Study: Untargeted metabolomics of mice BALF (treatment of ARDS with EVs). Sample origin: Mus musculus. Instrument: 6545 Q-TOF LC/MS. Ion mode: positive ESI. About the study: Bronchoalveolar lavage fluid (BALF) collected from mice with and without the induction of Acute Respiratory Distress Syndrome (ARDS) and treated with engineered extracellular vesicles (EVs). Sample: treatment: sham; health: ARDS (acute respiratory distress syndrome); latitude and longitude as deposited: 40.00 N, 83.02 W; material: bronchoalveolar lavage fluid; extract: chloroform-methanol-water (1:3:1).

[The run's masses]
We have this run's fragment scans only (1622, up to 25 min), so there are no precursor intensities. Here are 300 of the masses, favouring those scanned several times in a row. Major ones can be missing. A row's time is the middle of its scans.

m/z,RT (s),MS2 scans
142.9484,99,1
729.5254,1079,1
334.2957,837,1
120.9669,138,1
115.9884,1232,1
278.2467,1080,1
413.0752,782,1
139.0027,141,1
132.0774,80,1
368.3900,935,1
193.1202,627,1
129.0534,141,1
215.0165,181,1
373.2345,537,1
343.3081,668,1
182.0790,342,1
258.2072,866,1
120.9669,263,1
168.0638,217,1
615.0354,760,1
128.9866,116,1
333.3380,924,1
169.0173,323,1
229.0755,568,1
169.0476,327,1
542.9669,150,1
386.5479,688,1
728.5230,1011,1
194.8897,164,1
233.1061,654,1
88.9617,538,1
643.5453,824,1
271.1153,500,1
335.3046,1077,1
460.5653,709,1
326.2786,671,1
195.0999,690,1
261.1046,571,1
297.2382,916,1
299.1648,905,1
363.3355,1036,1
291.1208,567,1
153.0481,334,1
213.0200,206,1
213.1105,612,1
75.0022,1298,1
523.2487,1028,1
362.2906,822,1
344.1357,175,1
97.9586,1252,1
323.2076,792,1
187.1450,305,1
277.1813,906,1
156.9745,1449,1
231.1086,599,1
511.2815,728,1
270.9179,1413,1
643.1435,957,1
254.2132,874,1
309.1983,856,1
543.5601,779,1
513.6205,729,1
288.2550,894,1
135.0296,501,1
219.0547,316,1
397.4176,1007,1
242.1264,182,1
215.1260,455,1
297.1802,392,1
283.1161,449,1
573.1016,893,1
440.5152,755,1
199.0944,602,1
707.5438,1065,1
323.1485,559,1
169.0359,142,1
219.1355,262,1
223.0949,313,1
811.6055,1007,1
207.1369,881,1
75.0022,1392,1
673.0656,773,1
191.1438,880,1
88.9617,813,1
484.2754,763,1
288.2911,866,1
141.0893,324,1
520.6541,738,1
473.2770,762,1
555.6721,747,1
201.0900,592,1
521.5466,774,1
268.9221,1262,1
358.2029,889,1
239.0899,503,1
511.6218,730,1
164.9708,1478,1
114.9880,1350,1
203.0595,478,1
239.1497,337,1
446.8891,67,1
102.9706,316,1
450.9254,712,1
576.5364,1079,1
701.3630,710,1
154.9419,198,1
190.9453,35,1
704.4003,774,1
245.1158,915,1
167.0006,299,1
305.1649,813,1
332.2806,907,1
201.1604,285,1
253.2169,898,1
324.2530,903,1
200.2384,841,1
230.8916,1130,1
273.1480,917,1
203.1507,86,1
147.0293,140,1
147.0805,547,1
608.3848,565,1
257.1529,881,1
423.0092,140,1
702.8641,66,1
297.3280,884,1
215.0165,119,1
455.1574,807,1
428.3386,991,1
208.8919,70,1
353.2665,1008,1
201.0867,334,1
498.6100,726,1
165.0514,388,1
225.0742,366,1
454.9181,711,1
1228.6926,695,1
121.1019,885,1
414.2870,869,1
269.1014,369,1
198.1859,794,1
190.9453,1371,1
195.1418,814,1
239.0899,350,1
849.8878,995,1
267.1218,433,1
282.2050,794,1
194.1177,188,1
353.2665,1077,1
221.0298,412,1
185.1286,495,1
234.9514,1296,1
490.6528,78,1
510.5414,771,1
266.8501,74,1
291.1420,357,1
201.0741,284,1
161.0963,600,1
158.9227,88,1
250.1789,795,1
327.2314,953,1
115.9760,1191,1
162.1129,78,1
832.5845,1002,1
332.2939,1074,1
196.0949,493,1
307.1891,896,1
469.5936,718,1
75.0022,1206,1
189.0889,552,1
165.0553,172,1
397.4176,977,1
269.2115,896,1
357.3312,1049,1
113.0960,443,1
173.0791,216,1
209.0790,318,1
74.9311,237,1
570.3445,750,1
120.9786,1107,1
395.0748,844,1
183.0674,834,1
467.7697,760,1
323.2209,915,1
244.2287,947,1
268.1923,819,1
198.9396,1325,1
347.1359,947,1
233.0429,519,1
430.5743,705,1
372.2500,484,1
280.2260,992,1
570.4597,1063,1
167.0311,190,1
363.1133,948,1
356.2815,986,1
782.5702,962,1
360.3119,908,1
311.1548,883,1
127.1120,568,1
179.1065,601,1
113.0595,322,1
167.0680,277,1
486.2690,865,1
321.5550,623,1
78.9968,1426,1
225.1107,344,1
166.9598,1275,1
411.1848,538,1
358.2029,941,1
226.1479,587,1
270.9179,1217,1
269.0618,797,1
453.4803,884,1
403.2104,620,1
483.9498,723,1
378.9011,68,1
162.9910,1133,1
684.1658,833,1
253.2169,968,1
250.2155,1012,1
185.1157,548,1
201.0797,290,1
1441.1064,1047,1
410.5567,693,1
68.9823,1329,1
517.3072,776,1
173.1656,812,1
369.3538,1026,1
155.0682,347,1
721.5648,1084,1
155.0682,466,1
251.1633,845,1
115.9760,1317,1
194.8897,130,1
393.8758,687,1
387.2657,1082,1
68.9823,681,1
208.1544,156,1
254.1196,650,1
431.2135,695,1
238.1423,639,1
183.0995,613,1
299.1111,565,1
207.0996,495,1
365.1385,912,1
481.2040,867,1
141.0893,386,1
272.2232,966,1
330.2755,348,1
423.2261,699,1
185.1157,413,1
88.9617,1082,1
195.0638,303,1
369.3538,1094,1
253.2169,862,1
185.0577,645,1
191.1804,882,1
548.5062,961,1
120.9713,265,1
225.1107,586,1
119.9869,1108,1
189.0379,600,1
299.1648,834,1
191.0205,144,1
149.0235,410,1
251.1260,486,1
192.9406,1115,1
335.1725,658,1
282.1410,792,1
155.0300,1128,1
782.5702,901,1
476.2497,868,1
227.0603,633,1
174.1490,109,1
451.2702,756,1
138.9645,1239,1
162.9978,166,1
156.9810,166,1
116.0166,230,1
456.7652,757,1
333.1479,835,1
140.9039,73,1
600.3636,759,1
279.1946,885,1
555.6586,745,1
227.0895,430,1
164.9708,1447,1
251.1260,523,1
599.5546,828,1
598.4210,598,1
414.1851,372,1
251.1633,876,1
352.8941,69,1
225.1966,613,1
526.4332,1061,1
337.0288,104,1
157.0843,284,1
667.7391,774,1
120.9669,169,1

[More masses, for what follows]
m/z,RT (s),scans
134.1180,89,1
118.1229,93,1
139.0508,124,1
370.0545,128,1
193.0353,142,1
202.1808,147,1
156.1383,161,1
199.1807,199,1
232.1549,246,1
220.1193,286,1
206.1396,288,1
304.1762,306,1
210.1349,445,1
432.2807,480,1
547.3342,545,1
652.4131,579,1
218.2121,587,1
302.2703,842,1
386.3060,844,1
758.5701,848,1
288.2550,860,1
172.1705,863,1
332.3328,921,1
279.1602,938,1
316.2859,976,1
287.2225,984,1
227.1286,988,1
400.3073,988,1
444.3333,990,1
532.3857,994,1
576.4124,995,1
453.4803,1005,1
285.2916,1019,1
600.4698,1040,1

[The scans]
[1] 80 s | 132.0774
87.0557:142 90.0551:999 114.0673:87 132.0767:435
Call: Likely Creatine, CN(CC(=O)O)C(=N)N (C4H9N3O2, [M+H]+). Class: Carboxylic acids and derivatives.
Peaks:
87.0557: C3H7N2O+ (CH3NO lost)
90.0551: C3H8NO2+ (CH2N2 lost)
114.0673: C4H8N3O+ (H2O lost)
132.0767: C4H10N3O2+ precursor
Ranked candidates for C4H9N3O2 [M+H]+:
Creatine, CN(CC(=O)O)C(=N)N, p=85%
none of these, p=15%

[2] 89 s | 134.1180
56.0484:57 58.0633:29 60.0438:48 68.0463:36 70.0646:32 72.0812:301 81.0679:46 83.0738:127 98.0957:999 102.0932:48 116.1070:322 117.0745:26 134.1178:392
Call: Likely Diisopropanolamine, CC(O)CNCC(C)O (C6H15NO2, [M+H]+).
Peaks:
56.0484: C3H6N+
60.0438: C2H6NO+ (C4H10O lost)
72.0812: C4H10N+ (C2H6O2 lost)
98.0957: C6H12N+ (2 H2O lost)
116.1070: C6H14NO+ (H2O lost)
134.1178: C6H16NO2+ precursor
Ranked candidates for C6H15NO2 [M+H]+:
Diisopropanolamine, CC(O)CNCC(C)O, p=87%
none of these, p=13%

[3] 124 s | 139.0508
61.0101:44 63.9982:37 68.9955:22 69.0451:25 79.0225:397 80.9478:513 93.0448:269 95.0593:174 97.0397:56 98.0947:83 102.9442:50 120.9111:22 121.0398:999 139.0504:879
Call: Likely Urocanic acid, O=C(O)C=Cc1cnc[nH]1 (C6H6N2O2, [M+H]+).
Peaks:
93.0448: C5H5N2+ (CH2O2 lost)
95.0593: C5H7N2+ (CO2 lost)
97.0397: C4H5N2O+ (C2H2O lost)
121.0398: C6H5N2O+ (H2O lost)
139.0504: C6H7N2O2+ precursor
Ranked candidates for C6H6N2O2 [M+H]+:
Urocanic acid, O=C(O)C=Cc1cnc[nH]1, p=82%
none of these, p=18%

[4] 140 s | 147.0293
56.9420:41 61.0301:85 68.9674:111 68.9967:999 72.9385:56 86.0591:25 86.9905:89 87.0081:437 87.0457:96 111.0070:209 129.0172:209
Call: Likely Acetonedicarboxylic acid, O=C(O)CC(=O)CC(=O)O (C5H6O5, [M+H]+).
Peaks:
68.9967: C3HO2+ (C2H6O3 lost)
87.0081: C3H3O3+ (C2H4O2 lost)
111.0070: C5H3O3+ (2 H2O lost)
129.0172: C5H5O4+ (H2O lost)
Ranked candidates for C5H6O5 [M+H]+:
Acetonedicarboxylic acid, O=C(O)CC(=O)CC(=O)O, p=77%
none of these, p=23%

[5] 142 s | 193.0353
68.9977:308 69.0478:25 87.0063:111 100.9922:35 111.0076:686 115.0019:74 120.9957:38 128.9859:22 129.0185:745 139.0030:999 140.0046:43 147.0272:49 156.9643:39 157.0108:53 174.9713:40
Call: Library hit: Citric acid; C6H8O7; [M+H]+; O=C(O)CC(O)(CC(=O)O)C(=O)O.
Peaks:
68.9977: C3HO2+
111.0076: C5H3O3+
115.0019: C4H3O4+ (C2H6O3 lost)
129.0185: C5H5O4+ (CH2O2 + H2O lost)

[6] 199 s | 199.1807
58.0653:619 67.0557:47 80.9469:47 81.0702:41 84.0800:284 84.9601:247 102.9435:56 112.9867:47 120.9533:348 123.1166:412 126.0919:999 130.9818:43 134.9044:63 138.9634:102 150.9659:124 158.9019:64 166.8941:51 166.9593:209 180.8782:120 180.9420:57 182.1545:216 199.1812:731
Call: Tentatively N-(2,2,6,6-tetramethylpiperidin-4-yl)acetamide, CC(=O)NC1CC(C)(C)NC(C)(C)C1 (C11H22N2O, [M+H]+). Class: Piperidines.
Peaks:
58.0653: C3H8N+
81.0702: C6H9+
84.0800: C5H10N+
123.1166: C9H15+ (C2H8N2O lost)
126.0919: C7H12NO+ (C4H11N lost)
182.1545: C11H20NO+ (NH3 lost)
199.1812: C11H23N2O+ precursor
Ranked candidates for C11H22N2O [M+H]+:
N-(2,2,6,6-tetramethylpiperidin-4-yl)acetamide, CC(=O)NC1CC(C)(C)NC(C)(C)C1, p=54%
none of these, p=46%

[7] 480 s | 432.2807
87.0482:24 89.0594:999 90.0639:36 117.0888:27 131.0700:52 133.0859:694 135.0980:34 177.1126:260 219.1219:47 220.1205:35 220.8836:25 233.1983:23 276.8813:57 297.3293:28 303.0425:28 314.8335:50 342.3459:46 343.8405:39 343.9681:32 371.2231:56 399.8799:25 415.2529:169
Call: Likely Nonaethylene glycol, OCCOCCOCCOCCOCCOCCOCCOCCOCCO (C18H38O10, [M+NH4]+). Class: Organooxygen compounds.
Peaks:
89.0594: C4H9O2+ (piece *CCOCCO)
131.0700: C6H11O3+
133.0859: C6H13O3+ (piece *CCOCCOCCO)
177.1126: C8H17O4+ (piece *CCOCCOCCOCCO)
219.1219: C10H19O5+
415.2529: C18H39O10+ (NH3 lost)
Ranked candidates for C18H38O10 [M+NH4]+:
Nonaethylene glycol, OCCOCCOCCOCCOCCOCCOCCOCCOCCO, p=86%
none of these, p=14%

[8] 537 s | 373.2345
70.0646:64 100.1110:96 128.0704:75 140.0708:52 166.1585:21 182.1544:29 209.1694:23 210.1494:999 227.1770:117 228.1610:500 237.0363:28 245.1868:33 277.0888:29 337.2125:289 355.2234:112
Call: Tentatively O=C(O)CCCCC(=O)NCCCCCCNC(=O)CCCCC(=O)O (C18H32N2O6, [M+H]+).
Peaks:
70.0646: C4H8N+
100.1110: C6H14N+
128.0704: C6H10NO2+
140.0708: C7H10NO2+
210.1494: C12H20NO2+
227.1770: C12H23N2O2+
228.1610: C12H22NO3+
337.2125: C18H29N2O4+ (2 H2O lost)
355.2234: C18H31N2O5+ (H2O lost)
Ranked candidates for C18H32N2O6 [M+H]+:
O=C(O)CCCCC(=O)NCCCCCCNC(=O)CCCCC(=O)O, p=67%
CC1(C)OC(=O)N(CCCCCCN2C(=O)OC(C)(C)C2(C)O)C1(C)O, p=4%
none of these, p=29%

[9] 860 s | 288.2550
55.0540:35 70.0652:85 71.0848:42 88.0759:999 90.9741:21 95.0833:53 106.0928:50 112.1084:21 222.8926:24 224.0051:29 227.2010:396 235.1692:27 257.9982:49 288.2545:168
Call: Lauryl diethanolamide, CCCCCCCCCCCC(=O)N(CCO)CCO or a close isomer (C16H33NO3, [M+H]+). Class: Fatty Acyls. A better scan would help confirm this.
Peaks:
70.0652: C4H8N+
71.0848: C5H11+
88.0759: C4H10NO+
227.2010: C14H27O2+ (C2H7NO lost)
288.2545: C16H34NO3+ precursor
Ranked candidates for C16H33NO3 [M+H]+:
Lauryl diethanolamide, CCCCCCCCCCCC(=O)N(CCO)CCO, p=14%
none of these, p=86%

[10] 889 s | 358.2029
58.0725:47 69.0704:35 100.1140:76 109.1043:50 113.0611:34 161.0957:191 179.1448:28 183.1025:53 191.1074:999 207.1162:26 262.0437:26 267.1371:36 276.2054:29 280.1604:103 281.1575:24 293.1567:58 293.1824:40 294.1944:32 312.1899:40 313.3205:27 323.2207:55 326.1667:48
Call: Tentatively Bisphenol A diglycidyl ether, CC(C)(c1ccc(OCC2CO2)cc1)c1ccc(OCC2CO2)cc1 (C21H24O4, [M+NH4]+). Class: Benzene and substituted derivatives.
Peaks:
161.0957: C11H13O+
183.1025: C10H15O3+
191.1074: C12H15O2+
Ranked candidates for C21H24O4 [M+NH4]+:
Bisphenol A diglycidyl ether, CC(C)(c1ccc(OCC2CO2)cc1)c1ccc(OCC2CO2)cc1, p=68%
CC(C)(c1ccc(OCC2CO2)cc1)c1ccc(OC2COC2)cc1, p=4%
CC1(Oc2ccc(C(C)(C)c3ccc(OC4(C)CO4)cc3)cc2)CO1, p=3%
none of these, p=25%

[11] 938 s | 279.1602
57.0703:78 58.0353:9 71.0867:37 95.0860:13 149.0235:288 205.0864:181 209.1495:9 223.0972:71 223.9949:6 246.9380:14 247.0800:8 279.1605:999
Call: [M+H]+ of C16H22O4; probably Dibutyl phthalate, CCCCOC(=O)c1ccccc1C(=O)OCCCC or a near isomer. Class: Benzene and substituted derivatives.
Peaks:
57.0703: C4H9+
95.0860: C7H11+
149.0235: C8H5O3+
205.0864: C12H13O3+ (C4H10O lost)
223.0972: C12H15O4+ (C4H8 lost)
279.1605: C16H23O4+ precursor

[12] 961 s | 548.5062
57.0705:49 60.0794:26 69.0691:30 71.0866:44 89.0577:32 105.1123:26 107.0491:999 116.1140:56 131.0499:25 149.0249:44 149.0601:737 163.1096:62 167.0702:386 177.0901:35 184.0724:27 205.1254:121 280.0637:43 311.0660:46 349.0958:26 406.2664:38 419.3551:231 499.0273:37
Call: [M+NH4]+ of C35H62O3; a weak lead is Irganox 1076, CCCCCCCCCCCCCCCCCCOC(=O)CCc1cc(C(C)(C)C)c(O)c(C(C)(C)C)c1 or something close to it. Class: Fatty Acyls.
Peaks:
57.0705: C4H9+
71.0866: C5H11+
107.0491: C7H7O+
149.0601: C9H9O2+
167.0702: C9H11O3+
419.3551: C27H47O3+

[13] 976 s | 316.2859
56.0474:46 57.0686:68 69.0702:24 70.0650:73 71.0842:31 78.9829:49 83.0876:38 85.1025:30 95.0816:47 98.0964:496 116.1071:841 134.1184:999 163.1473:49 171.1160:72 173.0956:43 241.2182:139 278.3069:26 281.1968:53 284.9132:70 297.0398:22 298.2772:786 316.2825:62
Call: [M+H]+ of C18H37NO3; probably N,N-bis(2-hydroxypropyl)dodecanamide, CCCCCCCCCCCC(=O)N(CC(C)O)CC(C)O or a near isomer. Class: Fatty Acyls.
Peaks:
70.0650: C4H8N+
98.0964: C6H12N+
116.1071: C6H14NO+
134.1184: C6H16NO2+
163.1473: C12H19+
316.2825: C18H38NO3+ precursor

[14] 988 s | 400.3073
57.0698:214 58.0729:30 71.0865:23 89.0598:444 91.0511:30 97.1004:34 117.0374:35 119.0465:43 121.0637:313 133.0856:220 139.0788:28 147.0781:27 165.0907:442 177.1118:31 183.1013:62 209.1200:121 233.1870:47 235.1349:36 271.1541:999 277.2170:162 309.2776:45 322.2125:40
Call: Likely Triton X-45(n=4), CC(C)(C)CC(C)(C)c1ccc(OCCOCCOCCOCCO)cc1 (C22H38O5, [M+NH4]+).
Peaks:
57.0698: C4H9+ (piece *C(C)(C)C)
121.0637: C8H9O+
165.0907: C10H13O2+
183.1013: C10H15O3+
271.1541: C14H23O5+ (piece *c1ccc(OCCOCCOCCOCCO)cc1)
309.2776: C20H37O2+ (C2H5NO3 lost)
Ranked candidates for C22H38O5 [M+NH4]+:
Triton X-45(n=4), CC(C)(C)CC(C)(C)c1ccc(OCCOCCOCCOCCO)cc1, p=78%
none of these, p=22%

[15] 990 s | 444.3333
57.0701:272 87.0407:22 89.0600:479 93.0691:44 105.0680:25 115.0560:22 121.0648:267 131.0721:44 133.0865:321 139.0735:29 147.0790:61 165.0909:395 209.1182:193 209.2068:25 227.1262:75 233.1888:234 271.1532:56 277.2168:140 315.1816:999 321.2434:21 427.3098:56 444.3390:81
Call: Likely CC(C)(C)CC(C)(C)c1ccc(OCCOCCOCCOCCOCCO)cc1 (C24H42O6, [M+NH4]+). Class: Benzene and substituted derivatives.
Peaks:
57.0701: C4H9+ (piece *C(C)(C)C)
93.0691: C7H9+
121.0648: C8H9O+
165.0909: C10H13O2+
209.1182: C12H17O3+
227.1262: C12H19O4+
233.1888: C16H25O+ (piece *CCOc1ccc(C(C)(C)CC(C)(C)C)cc1)
271.1532: C14H23O5+
315.1816: C16H27O6+ (piece *c1ccc(OCCOCCOCCOCCOCCO)cc1)
Ranked candidates for C24H42O6 [M+NH4]+:
CC(C)(C)CC(C)(C)c1ccc(OCCOCCOCCOCCOCCO)cc1, p=76%
none of these, p=24%

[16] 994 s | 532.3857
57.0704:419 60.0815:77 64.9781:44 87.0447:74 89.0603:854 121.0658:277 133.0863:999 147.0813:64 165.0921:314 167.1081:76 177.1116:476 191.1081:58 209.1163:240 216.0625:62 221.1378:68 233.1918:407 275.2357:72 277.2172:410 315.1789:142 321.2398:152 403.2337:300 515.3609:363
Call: Likely CC(C)(C)CC(C)(C)c1ccc(OCCOCCOCCOCCOCCOCCOCCO)cc1 (C28H50O8, [M+NH4]+). Class: Benzene and substituted derivatives.
Peaks:
57.0704: C4H9+ (piece *C(C)(C)C)
87.0447: C4H7O2+
121.0658: C8H9O+
147.0813: C10H11O+
165.0921: C10H13O2+
209.1163: C12H17O3+
275.2357: C19H31O+
277.2172: C18H29O2+ (piece *CCOCCOc1ccc(C(C)(C)CC(C)(C)C)cc1)
315.1789: C16H27O6+
403.2337: C20H35O8+ (piece *c1ccc(OCCOCCOCCOCCOCCOCCOCCO)cc1)
515.3609: C28H51O8+ (NH3 lost)
Ranked candidates for C28H50O8 [M+NH4]+:
CC(C)(C)CC(C)(C)c1ccc(OCCOCCOCCOCCOCCOCCOCCO)cc1, p=78%
none of these, p=22%

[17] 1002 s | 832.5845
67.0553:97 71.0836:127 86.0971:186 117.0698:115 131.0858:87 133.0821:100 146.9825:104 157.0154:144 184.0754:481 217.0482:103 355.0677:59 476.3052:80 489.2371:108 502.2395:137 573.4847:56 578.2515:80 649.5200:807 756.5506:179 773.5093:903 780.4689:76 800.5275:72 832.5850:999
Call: A weak lead: PC 38:4, C46H84NO8P, [M+Na]+.
Peaks:
67.0553: C5H7+
86.0971: C5H12N+
117.0698: C9H9+
131.0858: C10H11+
146.9825: C2H5NaO4P+
184.0754: C12H10NO+
489.2371: C25H39NaO6P+
773.5093: C43H75NaO8P+ (C3H9N lost)
832.5850: C46H84NNaO8P+ precursor

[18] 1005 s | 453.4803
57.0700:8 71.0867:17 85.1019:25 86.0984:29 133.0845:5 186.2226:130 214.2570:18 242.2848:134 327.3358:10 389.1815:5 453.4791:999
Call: [M+H]+ of C29H60N2O; a weak lead is 1-dodecyl-3-hexadecylurea, CCCCCCCCCCCCCCCCNC(=O)NCCCCCCCCCCCC or something close to it. Class: Organic carbonic acids and derivatives.
Peaks:
57.0700: C4H9+
71.0867: C5H11+
85.1019: C6H13+
186.2226: C12H28N+
242.2848: C16H36N+
327.3358: C20H43N2O+
453.4791: C29H61N2O+ precursor
Ranked candidates for C29H60N2O [M+H]+:
1-dodecyl-3-hexadecylurea, CCCCCCCCCCCCCCCCNC(=O)NCCCCCCCCCCCC, p=42%
none of these, p=58%

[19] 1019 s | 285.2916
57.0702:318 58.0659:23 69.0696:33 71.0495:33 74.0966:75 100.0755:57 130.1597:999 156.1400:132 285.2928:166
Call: Likely 1,1,3,3-Tetrabutylurea, CCCCN(CCCC)C(O)=[N+](CCCC)CCCC (C17H36N2O, [M+H]+).
Peaks:
57.0702: C4H9+ (piece *CCCC)
74.0966: C4H12N+
100.0755: C5H10NO+
130.1597: C8H20N+ (piece *N(CCCC)CCCC)
285.2928: C17H37N2O+ precursor
Ranked candidates for C17H37N2O [M+H]+:
1,1,3,3-Tetrabutylurea, CCCCN(CCCC)C(O)=[N+](CCCC)CCCC, p=72%
none of these, p=28%

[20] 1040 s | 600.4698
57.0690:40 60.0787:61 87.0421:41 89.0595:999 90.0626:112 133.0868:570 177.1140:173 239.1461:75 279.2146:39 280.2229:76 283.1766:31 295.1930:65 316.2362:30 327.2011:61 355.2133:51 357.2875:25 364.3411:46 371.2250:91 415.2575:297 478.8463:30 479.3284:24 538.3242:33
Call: [M+NH4]+ of C30H62O10; probably Polidocanol, CCCCCCCCCCCCOCCOCCOCCOCCOCCOCCOCCOCCOCCO or a near isomer. Class: Organooxygen compounds.
Peaks:
89.0595: C4H9O2+
133.0868: C6H13O3+
177.1140: C11H15NO+•
327.2011: C14H31O8+
371.2250: C16H35O9+

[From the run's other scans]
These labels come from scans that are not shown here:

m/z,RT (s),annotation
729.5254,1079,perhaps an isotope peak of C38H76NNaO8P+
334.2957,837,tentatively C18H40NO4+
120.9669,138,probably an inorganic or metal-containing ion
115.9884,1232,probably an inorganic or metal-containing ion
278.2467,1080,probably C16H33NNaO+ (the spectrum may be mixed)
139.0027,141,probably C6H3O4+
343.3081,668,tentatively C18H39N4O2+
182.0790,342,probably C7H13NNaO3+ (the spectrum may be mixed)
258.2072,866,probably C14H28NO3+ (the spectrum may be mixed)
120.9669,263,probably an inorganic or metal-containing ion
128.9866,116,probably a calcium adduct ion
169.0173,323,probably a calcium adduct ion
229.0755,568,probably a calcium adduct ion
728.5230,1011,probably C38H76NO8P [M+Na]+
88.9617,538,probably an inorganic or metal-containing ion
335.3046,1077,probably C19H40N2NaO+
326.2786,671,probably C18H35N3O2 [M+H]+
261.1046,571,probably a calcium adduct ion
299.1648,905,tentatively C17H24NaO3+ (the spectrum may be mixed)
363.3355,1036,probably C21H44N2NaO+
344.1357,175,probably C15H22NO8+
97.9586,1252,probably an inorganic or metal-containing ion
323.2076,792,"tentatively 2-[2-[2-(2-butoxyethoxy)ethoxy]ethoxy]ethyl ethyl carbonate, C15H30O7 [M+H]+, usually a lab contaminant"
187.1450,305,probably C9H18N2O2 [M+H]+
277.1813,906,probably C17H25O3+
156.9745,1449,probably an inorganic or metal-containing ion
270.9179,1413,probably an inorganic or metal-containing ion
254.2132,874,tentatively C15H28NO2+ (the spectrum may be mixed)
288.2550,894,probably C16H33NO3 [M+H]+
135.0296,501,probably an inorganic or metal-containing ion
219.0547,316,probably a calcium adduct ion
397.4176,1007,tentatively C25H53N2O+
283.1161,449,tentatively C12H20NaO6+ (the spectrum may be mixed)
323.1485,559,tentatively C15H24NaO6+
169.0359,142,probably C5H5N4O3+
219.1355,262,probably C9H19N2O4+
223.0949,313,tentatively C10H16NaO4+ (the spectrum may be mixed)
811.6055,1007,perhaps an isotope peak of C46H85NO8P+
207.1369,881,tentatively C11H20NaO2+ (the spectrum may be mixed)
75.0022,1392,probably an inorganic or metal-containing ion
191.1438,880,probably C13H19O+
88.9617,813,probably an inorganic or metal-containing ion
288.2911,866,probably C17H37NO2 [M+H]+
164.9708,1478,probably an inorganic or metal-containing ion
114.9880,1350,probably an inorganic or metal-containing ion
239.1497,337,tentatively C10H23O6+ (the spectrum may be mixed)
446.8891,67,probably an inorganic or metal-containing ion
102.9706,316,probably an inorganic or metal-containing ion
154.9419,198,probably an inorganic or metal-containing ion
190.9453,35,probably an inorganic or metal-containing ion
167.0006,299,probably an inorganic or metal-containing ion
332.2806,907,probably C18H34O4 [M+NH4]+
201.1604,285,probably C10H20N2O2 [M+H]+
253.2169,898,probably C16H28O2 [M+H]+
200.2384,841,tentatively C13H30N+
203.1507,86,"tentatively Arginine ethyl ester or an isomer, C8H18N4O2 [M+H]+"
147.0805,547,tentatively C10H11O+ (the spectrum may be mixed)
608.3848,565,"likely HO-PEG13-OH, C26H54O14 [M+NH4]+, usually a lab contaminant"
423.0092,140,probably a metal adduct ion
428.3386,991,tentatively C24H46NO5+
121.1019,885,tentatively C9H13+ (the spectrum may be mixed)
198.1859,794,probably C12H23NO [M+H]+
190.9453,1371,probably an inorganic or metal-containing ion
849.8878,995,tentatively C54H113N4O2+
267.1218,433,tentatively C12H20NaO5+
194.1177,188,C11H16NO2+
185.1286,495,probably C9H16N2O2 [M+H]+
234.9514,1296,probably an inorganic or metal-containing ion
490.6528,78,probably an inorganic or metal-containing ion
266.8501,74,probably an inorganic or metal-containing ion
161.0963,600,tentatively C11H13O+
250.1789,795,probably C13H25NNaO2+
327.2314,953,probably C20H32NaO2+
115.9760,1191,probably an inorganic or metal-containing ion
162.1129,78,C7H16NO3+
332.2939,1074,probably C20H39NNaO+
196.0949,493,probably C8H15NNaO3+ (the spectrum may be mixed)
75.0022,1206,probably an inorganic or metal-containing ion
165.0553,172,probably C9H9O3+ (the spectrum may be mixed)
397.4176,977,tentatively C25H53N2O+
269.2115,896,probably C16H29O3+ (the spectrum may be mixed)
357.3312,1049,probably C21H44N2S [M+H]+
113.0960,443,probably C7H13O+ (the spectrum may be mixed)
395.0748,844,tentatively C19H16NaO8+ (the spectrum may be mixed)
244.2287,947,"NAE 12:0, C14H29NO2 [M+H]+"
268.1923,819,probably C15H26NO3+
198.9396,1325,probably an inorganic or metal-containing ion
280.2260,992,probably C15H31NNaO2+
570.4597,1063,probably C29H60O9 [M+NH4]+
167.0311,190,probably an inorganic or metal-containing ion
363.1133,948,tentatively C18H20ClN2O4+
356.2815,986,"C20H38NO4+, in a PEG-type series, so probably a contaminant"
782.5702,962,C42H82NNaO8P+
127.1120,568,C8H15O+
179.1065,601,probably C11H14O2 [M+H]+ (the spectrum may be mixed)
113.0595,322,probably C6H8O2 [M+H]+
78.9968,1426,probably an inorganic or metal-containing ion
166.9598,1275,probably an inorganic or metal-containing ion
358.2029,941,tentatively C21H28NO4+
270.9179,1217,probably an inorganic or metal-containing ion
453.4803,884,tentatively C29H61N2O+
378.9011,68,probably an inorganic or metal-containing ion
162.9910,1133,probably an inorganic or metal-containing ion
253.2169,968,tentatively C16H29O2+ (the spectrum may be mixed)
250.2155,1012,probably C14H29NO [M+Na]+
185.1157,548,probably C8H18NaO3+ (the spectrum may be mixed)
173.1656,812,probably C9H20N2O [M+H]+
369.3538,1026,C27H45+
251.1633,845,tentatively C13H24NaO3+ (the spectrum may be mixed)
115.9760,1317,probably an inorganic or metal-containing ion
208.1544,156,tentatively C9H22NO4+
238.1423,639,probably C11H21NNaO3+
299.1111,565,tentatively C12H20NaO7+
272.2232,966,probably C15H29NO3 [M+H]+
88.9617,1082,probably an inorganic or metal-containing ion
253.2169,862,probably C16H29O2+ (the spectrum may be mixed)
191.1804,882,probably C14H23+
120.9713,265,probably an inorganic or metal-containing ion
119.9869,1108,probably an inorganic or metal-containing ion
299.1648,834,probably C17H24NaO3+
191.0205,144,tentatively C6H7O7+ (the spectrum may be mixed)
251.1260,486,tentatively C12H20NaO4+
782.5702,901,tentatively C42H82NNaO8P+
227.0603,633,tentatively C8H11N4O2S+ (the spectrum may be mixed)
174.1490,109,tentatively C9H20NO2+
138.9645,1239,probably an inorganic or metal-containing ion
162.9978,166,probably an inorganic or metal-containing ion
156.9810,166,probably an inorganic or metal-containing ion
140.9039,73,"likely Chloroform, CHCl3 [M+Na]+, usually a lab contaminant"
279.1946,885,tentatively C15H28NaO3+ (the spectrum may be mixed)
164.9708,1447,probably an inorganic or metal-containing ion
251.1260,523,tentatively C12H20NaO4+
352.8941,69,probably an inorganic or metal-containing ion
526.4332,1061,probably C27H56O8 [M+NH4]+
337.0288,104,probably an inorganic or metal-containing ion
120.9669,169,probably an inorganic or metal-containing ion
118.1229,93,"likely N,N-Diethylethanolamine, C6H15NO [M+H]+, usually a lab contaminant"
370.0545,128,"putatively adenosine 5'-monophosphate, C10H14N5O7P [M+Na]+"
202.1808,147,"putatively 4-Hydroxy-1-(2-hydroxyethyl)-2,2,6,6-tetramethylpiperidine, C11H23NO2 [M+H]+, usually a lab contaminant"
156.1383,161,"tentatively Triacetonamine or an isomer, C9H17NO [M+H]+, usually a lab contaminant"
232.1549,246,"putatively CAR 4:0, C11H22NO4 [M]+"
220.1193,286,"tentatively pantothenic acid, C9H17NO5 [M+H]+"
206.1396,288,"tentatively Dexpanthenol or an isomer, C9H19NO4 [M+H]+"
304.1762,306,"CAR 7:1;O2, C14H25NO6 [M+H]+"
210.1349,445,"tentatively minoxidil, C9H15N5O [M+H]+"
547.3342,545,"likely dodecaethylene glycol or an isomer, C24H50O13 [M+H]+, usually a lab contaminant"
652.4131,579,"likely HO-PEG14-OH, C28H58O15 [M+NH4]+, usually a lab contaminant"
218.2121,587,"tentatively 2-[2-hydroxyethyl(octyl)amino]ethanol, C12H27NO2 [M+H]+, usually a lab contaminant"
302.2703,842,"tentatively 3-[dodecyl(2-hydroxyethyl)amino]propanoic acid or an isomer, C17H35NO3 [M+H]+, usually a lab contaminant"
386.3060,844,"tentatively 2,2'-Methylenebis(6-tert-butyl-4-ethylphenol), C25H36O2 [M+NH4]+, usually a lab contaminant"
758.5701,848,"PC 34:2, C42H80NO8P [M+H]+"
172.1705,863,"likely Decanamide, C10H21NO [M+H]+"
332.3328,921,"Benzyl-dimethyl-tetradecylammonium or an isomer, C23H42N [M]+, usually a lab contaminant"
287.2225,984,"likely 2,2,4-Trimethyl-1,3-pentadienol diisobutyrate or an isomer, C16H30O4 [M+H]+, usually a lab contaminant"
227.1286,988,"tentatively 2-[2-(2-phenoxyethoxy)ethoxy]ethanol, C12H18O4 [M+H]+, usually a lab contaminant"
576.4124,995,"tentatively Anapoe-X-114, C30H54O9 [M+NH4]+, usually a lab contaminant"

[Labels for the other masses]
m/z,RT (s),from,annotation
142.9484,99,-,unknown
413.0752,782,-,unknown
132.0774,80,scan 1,"likely Creatine, C4H9N3O2 [M+H]+"
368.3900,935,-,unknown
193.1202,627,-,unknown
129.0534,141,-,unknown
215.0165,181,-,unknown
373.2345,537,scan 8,"tentatively O=C(O)CCCCC(=O)NCCCCCCNC(=O)CCCCC(=O)O, C18H32N2O6 [M+H]+, usually a lab contaminant"
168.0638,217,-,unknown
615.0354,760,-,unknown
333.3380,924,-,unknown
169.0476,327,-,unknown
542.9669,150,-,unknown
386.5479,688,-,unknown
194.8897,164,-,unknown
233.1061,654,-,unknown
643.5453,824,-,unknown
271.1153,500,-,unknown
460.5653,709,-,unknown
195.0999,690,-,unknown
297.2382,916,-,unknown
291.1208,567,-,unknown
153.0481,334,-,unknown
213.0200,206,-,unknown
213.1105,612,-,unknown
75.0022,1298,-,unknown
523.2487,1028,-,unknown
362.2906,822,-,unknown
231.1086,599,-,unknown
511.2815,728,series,"probably a PEG-type polymer or detergent, one of a series 44.026 Da apart in neutral mass"
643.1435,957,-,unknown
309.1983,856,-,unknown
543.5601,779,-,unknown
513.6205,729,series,"probably a PEG-type polymer or detergent, one of a series 44.026 Da apart in neutral mass"
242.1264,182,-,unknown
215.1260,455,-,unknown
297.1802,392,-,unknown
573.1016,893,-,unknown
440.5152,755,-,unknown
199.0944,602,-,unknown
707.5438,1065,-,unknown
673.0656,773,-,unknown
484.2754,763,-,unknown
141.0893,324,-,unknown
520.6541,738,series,"probably a PEG-type polymer or detergent, one of a series 44.026 Da apart in neutral mass"
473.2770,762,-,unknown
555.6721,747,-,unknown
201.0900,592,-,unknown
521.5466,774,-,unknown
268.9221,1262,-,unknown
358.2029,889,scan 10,"tentatively Bisphenol A diglycidyl ether, C21H24O4 [M+NH4]+, usually a lab contaminant"
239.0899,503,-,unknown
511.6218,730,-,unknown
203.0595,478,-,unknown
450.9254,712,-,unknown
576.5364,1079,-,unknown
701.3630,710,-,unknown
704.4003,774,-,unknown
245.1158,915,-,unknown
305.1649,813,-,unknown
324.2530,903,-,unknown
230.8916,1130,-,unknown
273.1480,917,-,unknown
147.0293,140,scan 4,"likely Acetonedicarboxylic acid, C5H6O5 [M+H]+"
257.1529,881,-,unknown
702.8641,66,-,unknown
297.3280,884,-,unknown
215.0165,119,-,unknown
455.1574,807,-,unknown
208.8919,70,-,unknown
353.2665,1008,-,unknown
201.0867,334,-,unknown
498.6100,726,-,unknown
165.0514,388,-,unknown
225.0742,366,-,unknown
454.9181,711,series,"probably a PEG-type polymer or detergent, one of a series 44.026 Da apart in neutral mass"
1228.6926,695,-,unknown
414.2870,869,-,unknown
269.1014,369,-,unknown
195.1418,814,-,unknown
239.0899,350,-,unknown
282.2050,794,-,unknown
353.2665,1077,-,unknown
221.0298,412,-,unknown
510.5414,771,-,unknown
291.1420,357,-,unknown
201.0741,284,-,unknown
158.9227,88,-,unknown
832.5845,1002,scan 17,"tentatively PC 38:4, C46H84NO8P [M+Na]+"
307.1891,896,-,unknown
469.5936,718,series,"probably a PEG-type polymer or detergent, one of a series 44.026 Da apart in neutral mass"
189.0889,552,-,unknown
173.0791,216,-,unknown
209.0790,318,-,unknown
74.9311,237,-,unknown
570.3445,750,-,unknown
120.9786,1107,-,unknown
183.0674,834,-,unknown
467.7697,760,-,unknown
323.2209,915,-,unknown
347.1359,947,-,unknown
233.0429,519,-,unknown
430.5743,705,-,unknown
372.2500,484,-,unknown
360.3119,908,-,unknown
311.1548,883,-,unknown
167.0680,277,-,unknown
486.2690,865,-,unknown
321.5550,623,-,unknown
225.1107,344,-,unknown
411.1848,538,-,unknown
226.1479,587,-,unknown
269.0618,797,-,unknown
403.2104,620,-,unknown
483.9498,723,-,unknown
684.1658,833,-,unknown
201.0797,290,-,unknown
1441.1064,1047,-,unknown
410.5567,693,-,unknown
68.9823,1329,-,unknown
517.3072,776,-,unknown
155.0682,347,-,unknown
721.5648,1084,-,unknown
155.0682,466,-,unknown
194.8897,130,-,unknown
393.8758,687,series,"probably a PEG-type polymer or detergent, one of a series 44.026 Da apart in neutral mass"
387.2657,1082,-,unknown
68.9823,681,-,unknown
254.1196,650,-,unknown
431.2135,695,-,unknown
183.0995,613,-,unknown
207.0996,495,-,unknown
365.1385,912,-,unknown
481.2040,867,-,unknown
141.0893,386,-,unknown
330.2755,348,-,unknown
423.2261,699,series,"probably a PEG-type polymer or detergent, one of a series 44.026 Da apart in neutral mass"
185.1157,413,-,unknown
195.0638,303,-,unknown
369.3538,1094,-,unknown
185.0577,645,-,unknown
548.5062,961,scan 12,"tentatively Irganox 1076 or an isomer, C35H62O3 [M+NH4]+, usually a lab contaminant"
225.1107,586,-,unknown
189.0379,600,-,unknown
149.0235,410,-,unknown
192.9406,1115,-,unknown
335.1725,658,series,"probably a PEG-type polymer or detergent, one of a series 44.026 Da apart in neutral mass"
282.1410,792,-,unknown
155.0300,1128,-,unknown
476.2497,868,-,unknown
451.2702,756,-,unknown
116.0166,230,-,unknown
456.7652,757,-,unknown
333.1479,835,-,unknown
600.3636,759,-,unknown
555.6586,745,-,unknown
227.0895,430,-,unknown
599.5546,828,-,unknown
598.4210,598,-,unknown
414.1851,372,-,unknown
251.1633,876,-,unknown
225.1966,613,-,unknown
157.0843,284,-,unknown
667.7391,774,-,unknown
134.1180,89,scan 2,"likely Diisopropanolamine, C6H15NO2 [M+H]+, usually a lab contaminant"
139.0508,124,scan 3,"likely Urocanic acid, C6H6N2O2 [M+H]+"
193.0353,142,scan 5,"putatively Citric acid, C6H8O7 [M+H]+"
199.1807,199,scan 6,"tentatively N-(2,2,6,6-tetramethylpiperidin-4-yl)acetamide, C11H22N2O [M+H]+, usually a lab contaminant"
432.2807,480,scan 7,"likely Nonaethylene glycol, C18H38O10 [M+NH4]+, usually a lab contaminant"
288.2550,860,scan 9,"likely Lauryl diethanolamide or an isomer, C16H33NO3 [M+H]+, usually a lab contaminant"
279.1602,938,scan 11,"likely Dibutyl phthalate or an isomer, C16H22O4 [M+H]+, usually a lab contaminant"
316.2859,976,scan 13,"likely N,N-bis(2-hydroxypropyl)dodecanamide or an isomer, C18H37NO3 [M+H]+, usually a lab contaminant"
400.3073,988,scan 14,"likely Triton X-45(n=4), C22H38O5 [M+NH4]+, usually a lab contaminant"
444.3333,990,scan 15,"likely CC(C)(C)CC(C)(C)c1ccc(OCCOCCOCCOCCOCCO)cc1, C24H42O6 [M+NH4]+, usually a lab contaminant"
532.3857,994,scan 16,"likely CC(C)(C)CC(C)(C)c1ccc(OCCOCCOCCOCCOCCOCCOCCO)cc1, C28H50O8 [M+NH4]+, usually a lab contaminant"
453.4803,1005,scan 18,"tentatively 1-dodecyl-3-hexadecylurea or an isomer, C29H60N2O [M+H]+, usually a lab contaminant"
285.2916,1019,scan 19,"likely 1,1,3,3-Tetrabutylurea, C17H36N2O [M+H]+, usually a lab contaminant"
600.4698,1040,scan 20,"likely Polidocanol or an isomer, C30H62O10 [M+NH4]+, usually a lab contaminant"

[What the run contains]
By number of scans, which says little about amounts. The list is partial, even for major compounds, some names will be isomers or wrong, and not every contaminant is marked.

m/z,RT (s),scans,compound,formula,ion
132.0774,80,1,likely Creatine,C4H9N3O2,[M+H]+
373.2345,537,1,"tentatively O=C(O)CCCCC(=O)NCCCCCCNC(=O)CCCCC(=O)O, usually a lab contaminant",C18H32N2O6,[M+H]+
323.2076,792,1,"tentatively 2-[2-[2-(2-butoxyethoxy)ethoxy]ethoxy]ethyl ethyl carbonate, usually a lab contaminant",C15H30O7,[M+H]+
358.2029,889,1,"tentatively Bisphenol A diglycidyl ether, usually a lab contaminant",C21H24O4,[M+NH4]+
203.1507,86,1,tentatively Arginine ethyl ester or an isomer,C8H18N4O2,[M+H]+
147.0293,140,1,likely Acetonedicarboxylic acid,C5H6O5,[M+H]+
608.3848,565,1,"likely HO-PEG13-OH, usually a lab contaminant",C26H54O14,[M+NH4]+
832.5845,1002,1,tentatively PC 38:4,C46H84NO8P,[M+Na]+
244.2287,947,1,NAE 12:0,C14H29NO2,[M+H]+
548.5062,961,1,"tentatively Irganox 1076 or an isomer, usually a lab contaminant",C35H62O3,[M+NH4]+
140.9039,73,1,"likely Chloroform, usually a lab contaminant",CHCl3,[M+Na]+
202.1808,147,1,"putatively 4-Hydroxy-1-(2-hydroxyethyl)-2,2,6,6-tetramethylpiperidine, usually a lab contaminant",C11H23NO2,[M+H]+
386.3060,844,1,"tentatively 2,2'-Methylenebis(6-tert-butyl-4-ethylphenol), usually a lab contaminant",C25H36O2,[M+NH4]+
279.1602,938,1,"likely Dibutyl phthalate or an isomer, usually a lab contaminant",C16H22O4,[M+H]+
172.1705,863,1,likely Decanamide,C10H21NO,[M+H]+
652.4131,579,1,"likely HO-PEG14-OH, usually a lab contaminant",C28H58O15,[M+NH4]+
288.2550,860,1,"likely Lauryl diethanolamide or an isomer, usually a lab contaminant",C16H33NO3,[M+H]+
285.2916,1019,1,"likely 1,1,3,3-Tetrabutylurea, usually a lab contaminant",C17H36N2O,[M+H]+
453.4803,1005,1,"tentatively 1-dodecyl-3-hexadecylurea or an isomer, usually a lab contaminant",C29H60N2O,[M+H]+
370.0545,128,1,putatively adenosine 5'-monophosphate,C10H14N5O7P,[M+Na]+
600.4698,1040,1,"likely Polidocanol or an isomer, usually a lab contaminant",C30H62O10,[M+NH4]+
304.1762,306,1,CAR 7:1;O2,C14H25NO6,[M+H]+
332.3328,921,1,"Benzyl-dimethyl-tetradecylammonium or an isomer, usually a lab contaminant",C23H42N,[M]+
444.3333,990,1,"likely CC(C)(C)CC(C)(C)c1ccc(OCCOCCOCCOCCOCCO)cc1, usually a lab contaminant",C24H42O6,[M+NH4]+
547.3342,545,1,"likely dodecaethylene glycol or an isomer, usually a lab contaminant",C24H50O13,[M+H]+
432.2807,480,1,"likely Nonaethylene glycol, usually a lab contaminant",C18H38O10,[M+NH4]+
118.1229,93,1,"likely N,N-Diethylethanolamine, usually a lab contaminant",C6H15NO,[M+H]+
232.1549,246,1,putatively CAR 4:0,C11H22NO4,[M]+
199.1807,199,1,"tentatively N-(2,2,6,6-tetramethylpiperidin-4-yl)acetamide, usually a lab contaminant",C11H22N2O,[M+H]+
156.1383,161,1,"tentatively Triacetonamine or an isomer, usually a lab contaminant",C9H17NO,[M+H]+
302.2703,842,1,"tentatively 3-[dodecyl(2-hydroxyethyl)amino]propanoic acid or an isomer, usually a lab contaminant",C17H35NO3,[M+H]+
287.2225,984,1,"likely 2,2,4-Trimethyl-1,3-pentadienol diisobutyrate or an isomer, usually a lab contaminant",C16H30O4,[M+H]+
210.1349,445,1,tentatively minoxidil,C9H15N5O,[M+H]+
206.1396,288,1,tentatively Dexpanthenol or an isomer,C9H19NO4,[M+H]+
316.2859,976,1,"likely N,N-bis(2-hydroxypropyl)dodecanamide or an isomer, usually a lab contaminant",C18H37NO3,[M+H]+
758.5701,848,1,PC 34:2,C42H80NO8P,[M+H]+
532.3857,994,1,"likely CC(C)(C)CC(C)(C)c1ccc(OCCOCCOCCOCCOCCOCCOCCO)cc1, usually a lab contaminant",C28H50O8,[M+NH4]+
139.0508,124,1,likely Urocanic acid,C6H6N2O2,[M+H]+
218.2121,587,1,"tentatively 2-[2-hydroxyethyl(octyl)amino]ethanol, usually a lab contaminant",C12H27NO2,[M+H]+
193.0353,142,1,putatively Citric acid,C6H8O7,[M+H]+
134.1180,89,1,"likely Diisopropanolamine, usually a lab contaminant",C6H15NO2,[M+H]+
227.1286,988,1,"tentatively 2-[2-(2-phenoxyethoxy)ethoxy]ethanol, usually a lab contaminant",C12H18O4,[M+H]+
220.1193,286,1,tentatively pantothenic acid,C9H17NO5,[M+H]+
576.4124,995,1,"tentatively Anapoe-X-114, usually a lab contaminant",C30H54O9,[M+NH4]+
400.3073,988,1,"likely Triton X-45(n=4), usually a lab contaminant",C22H38O5,[M+NH4]+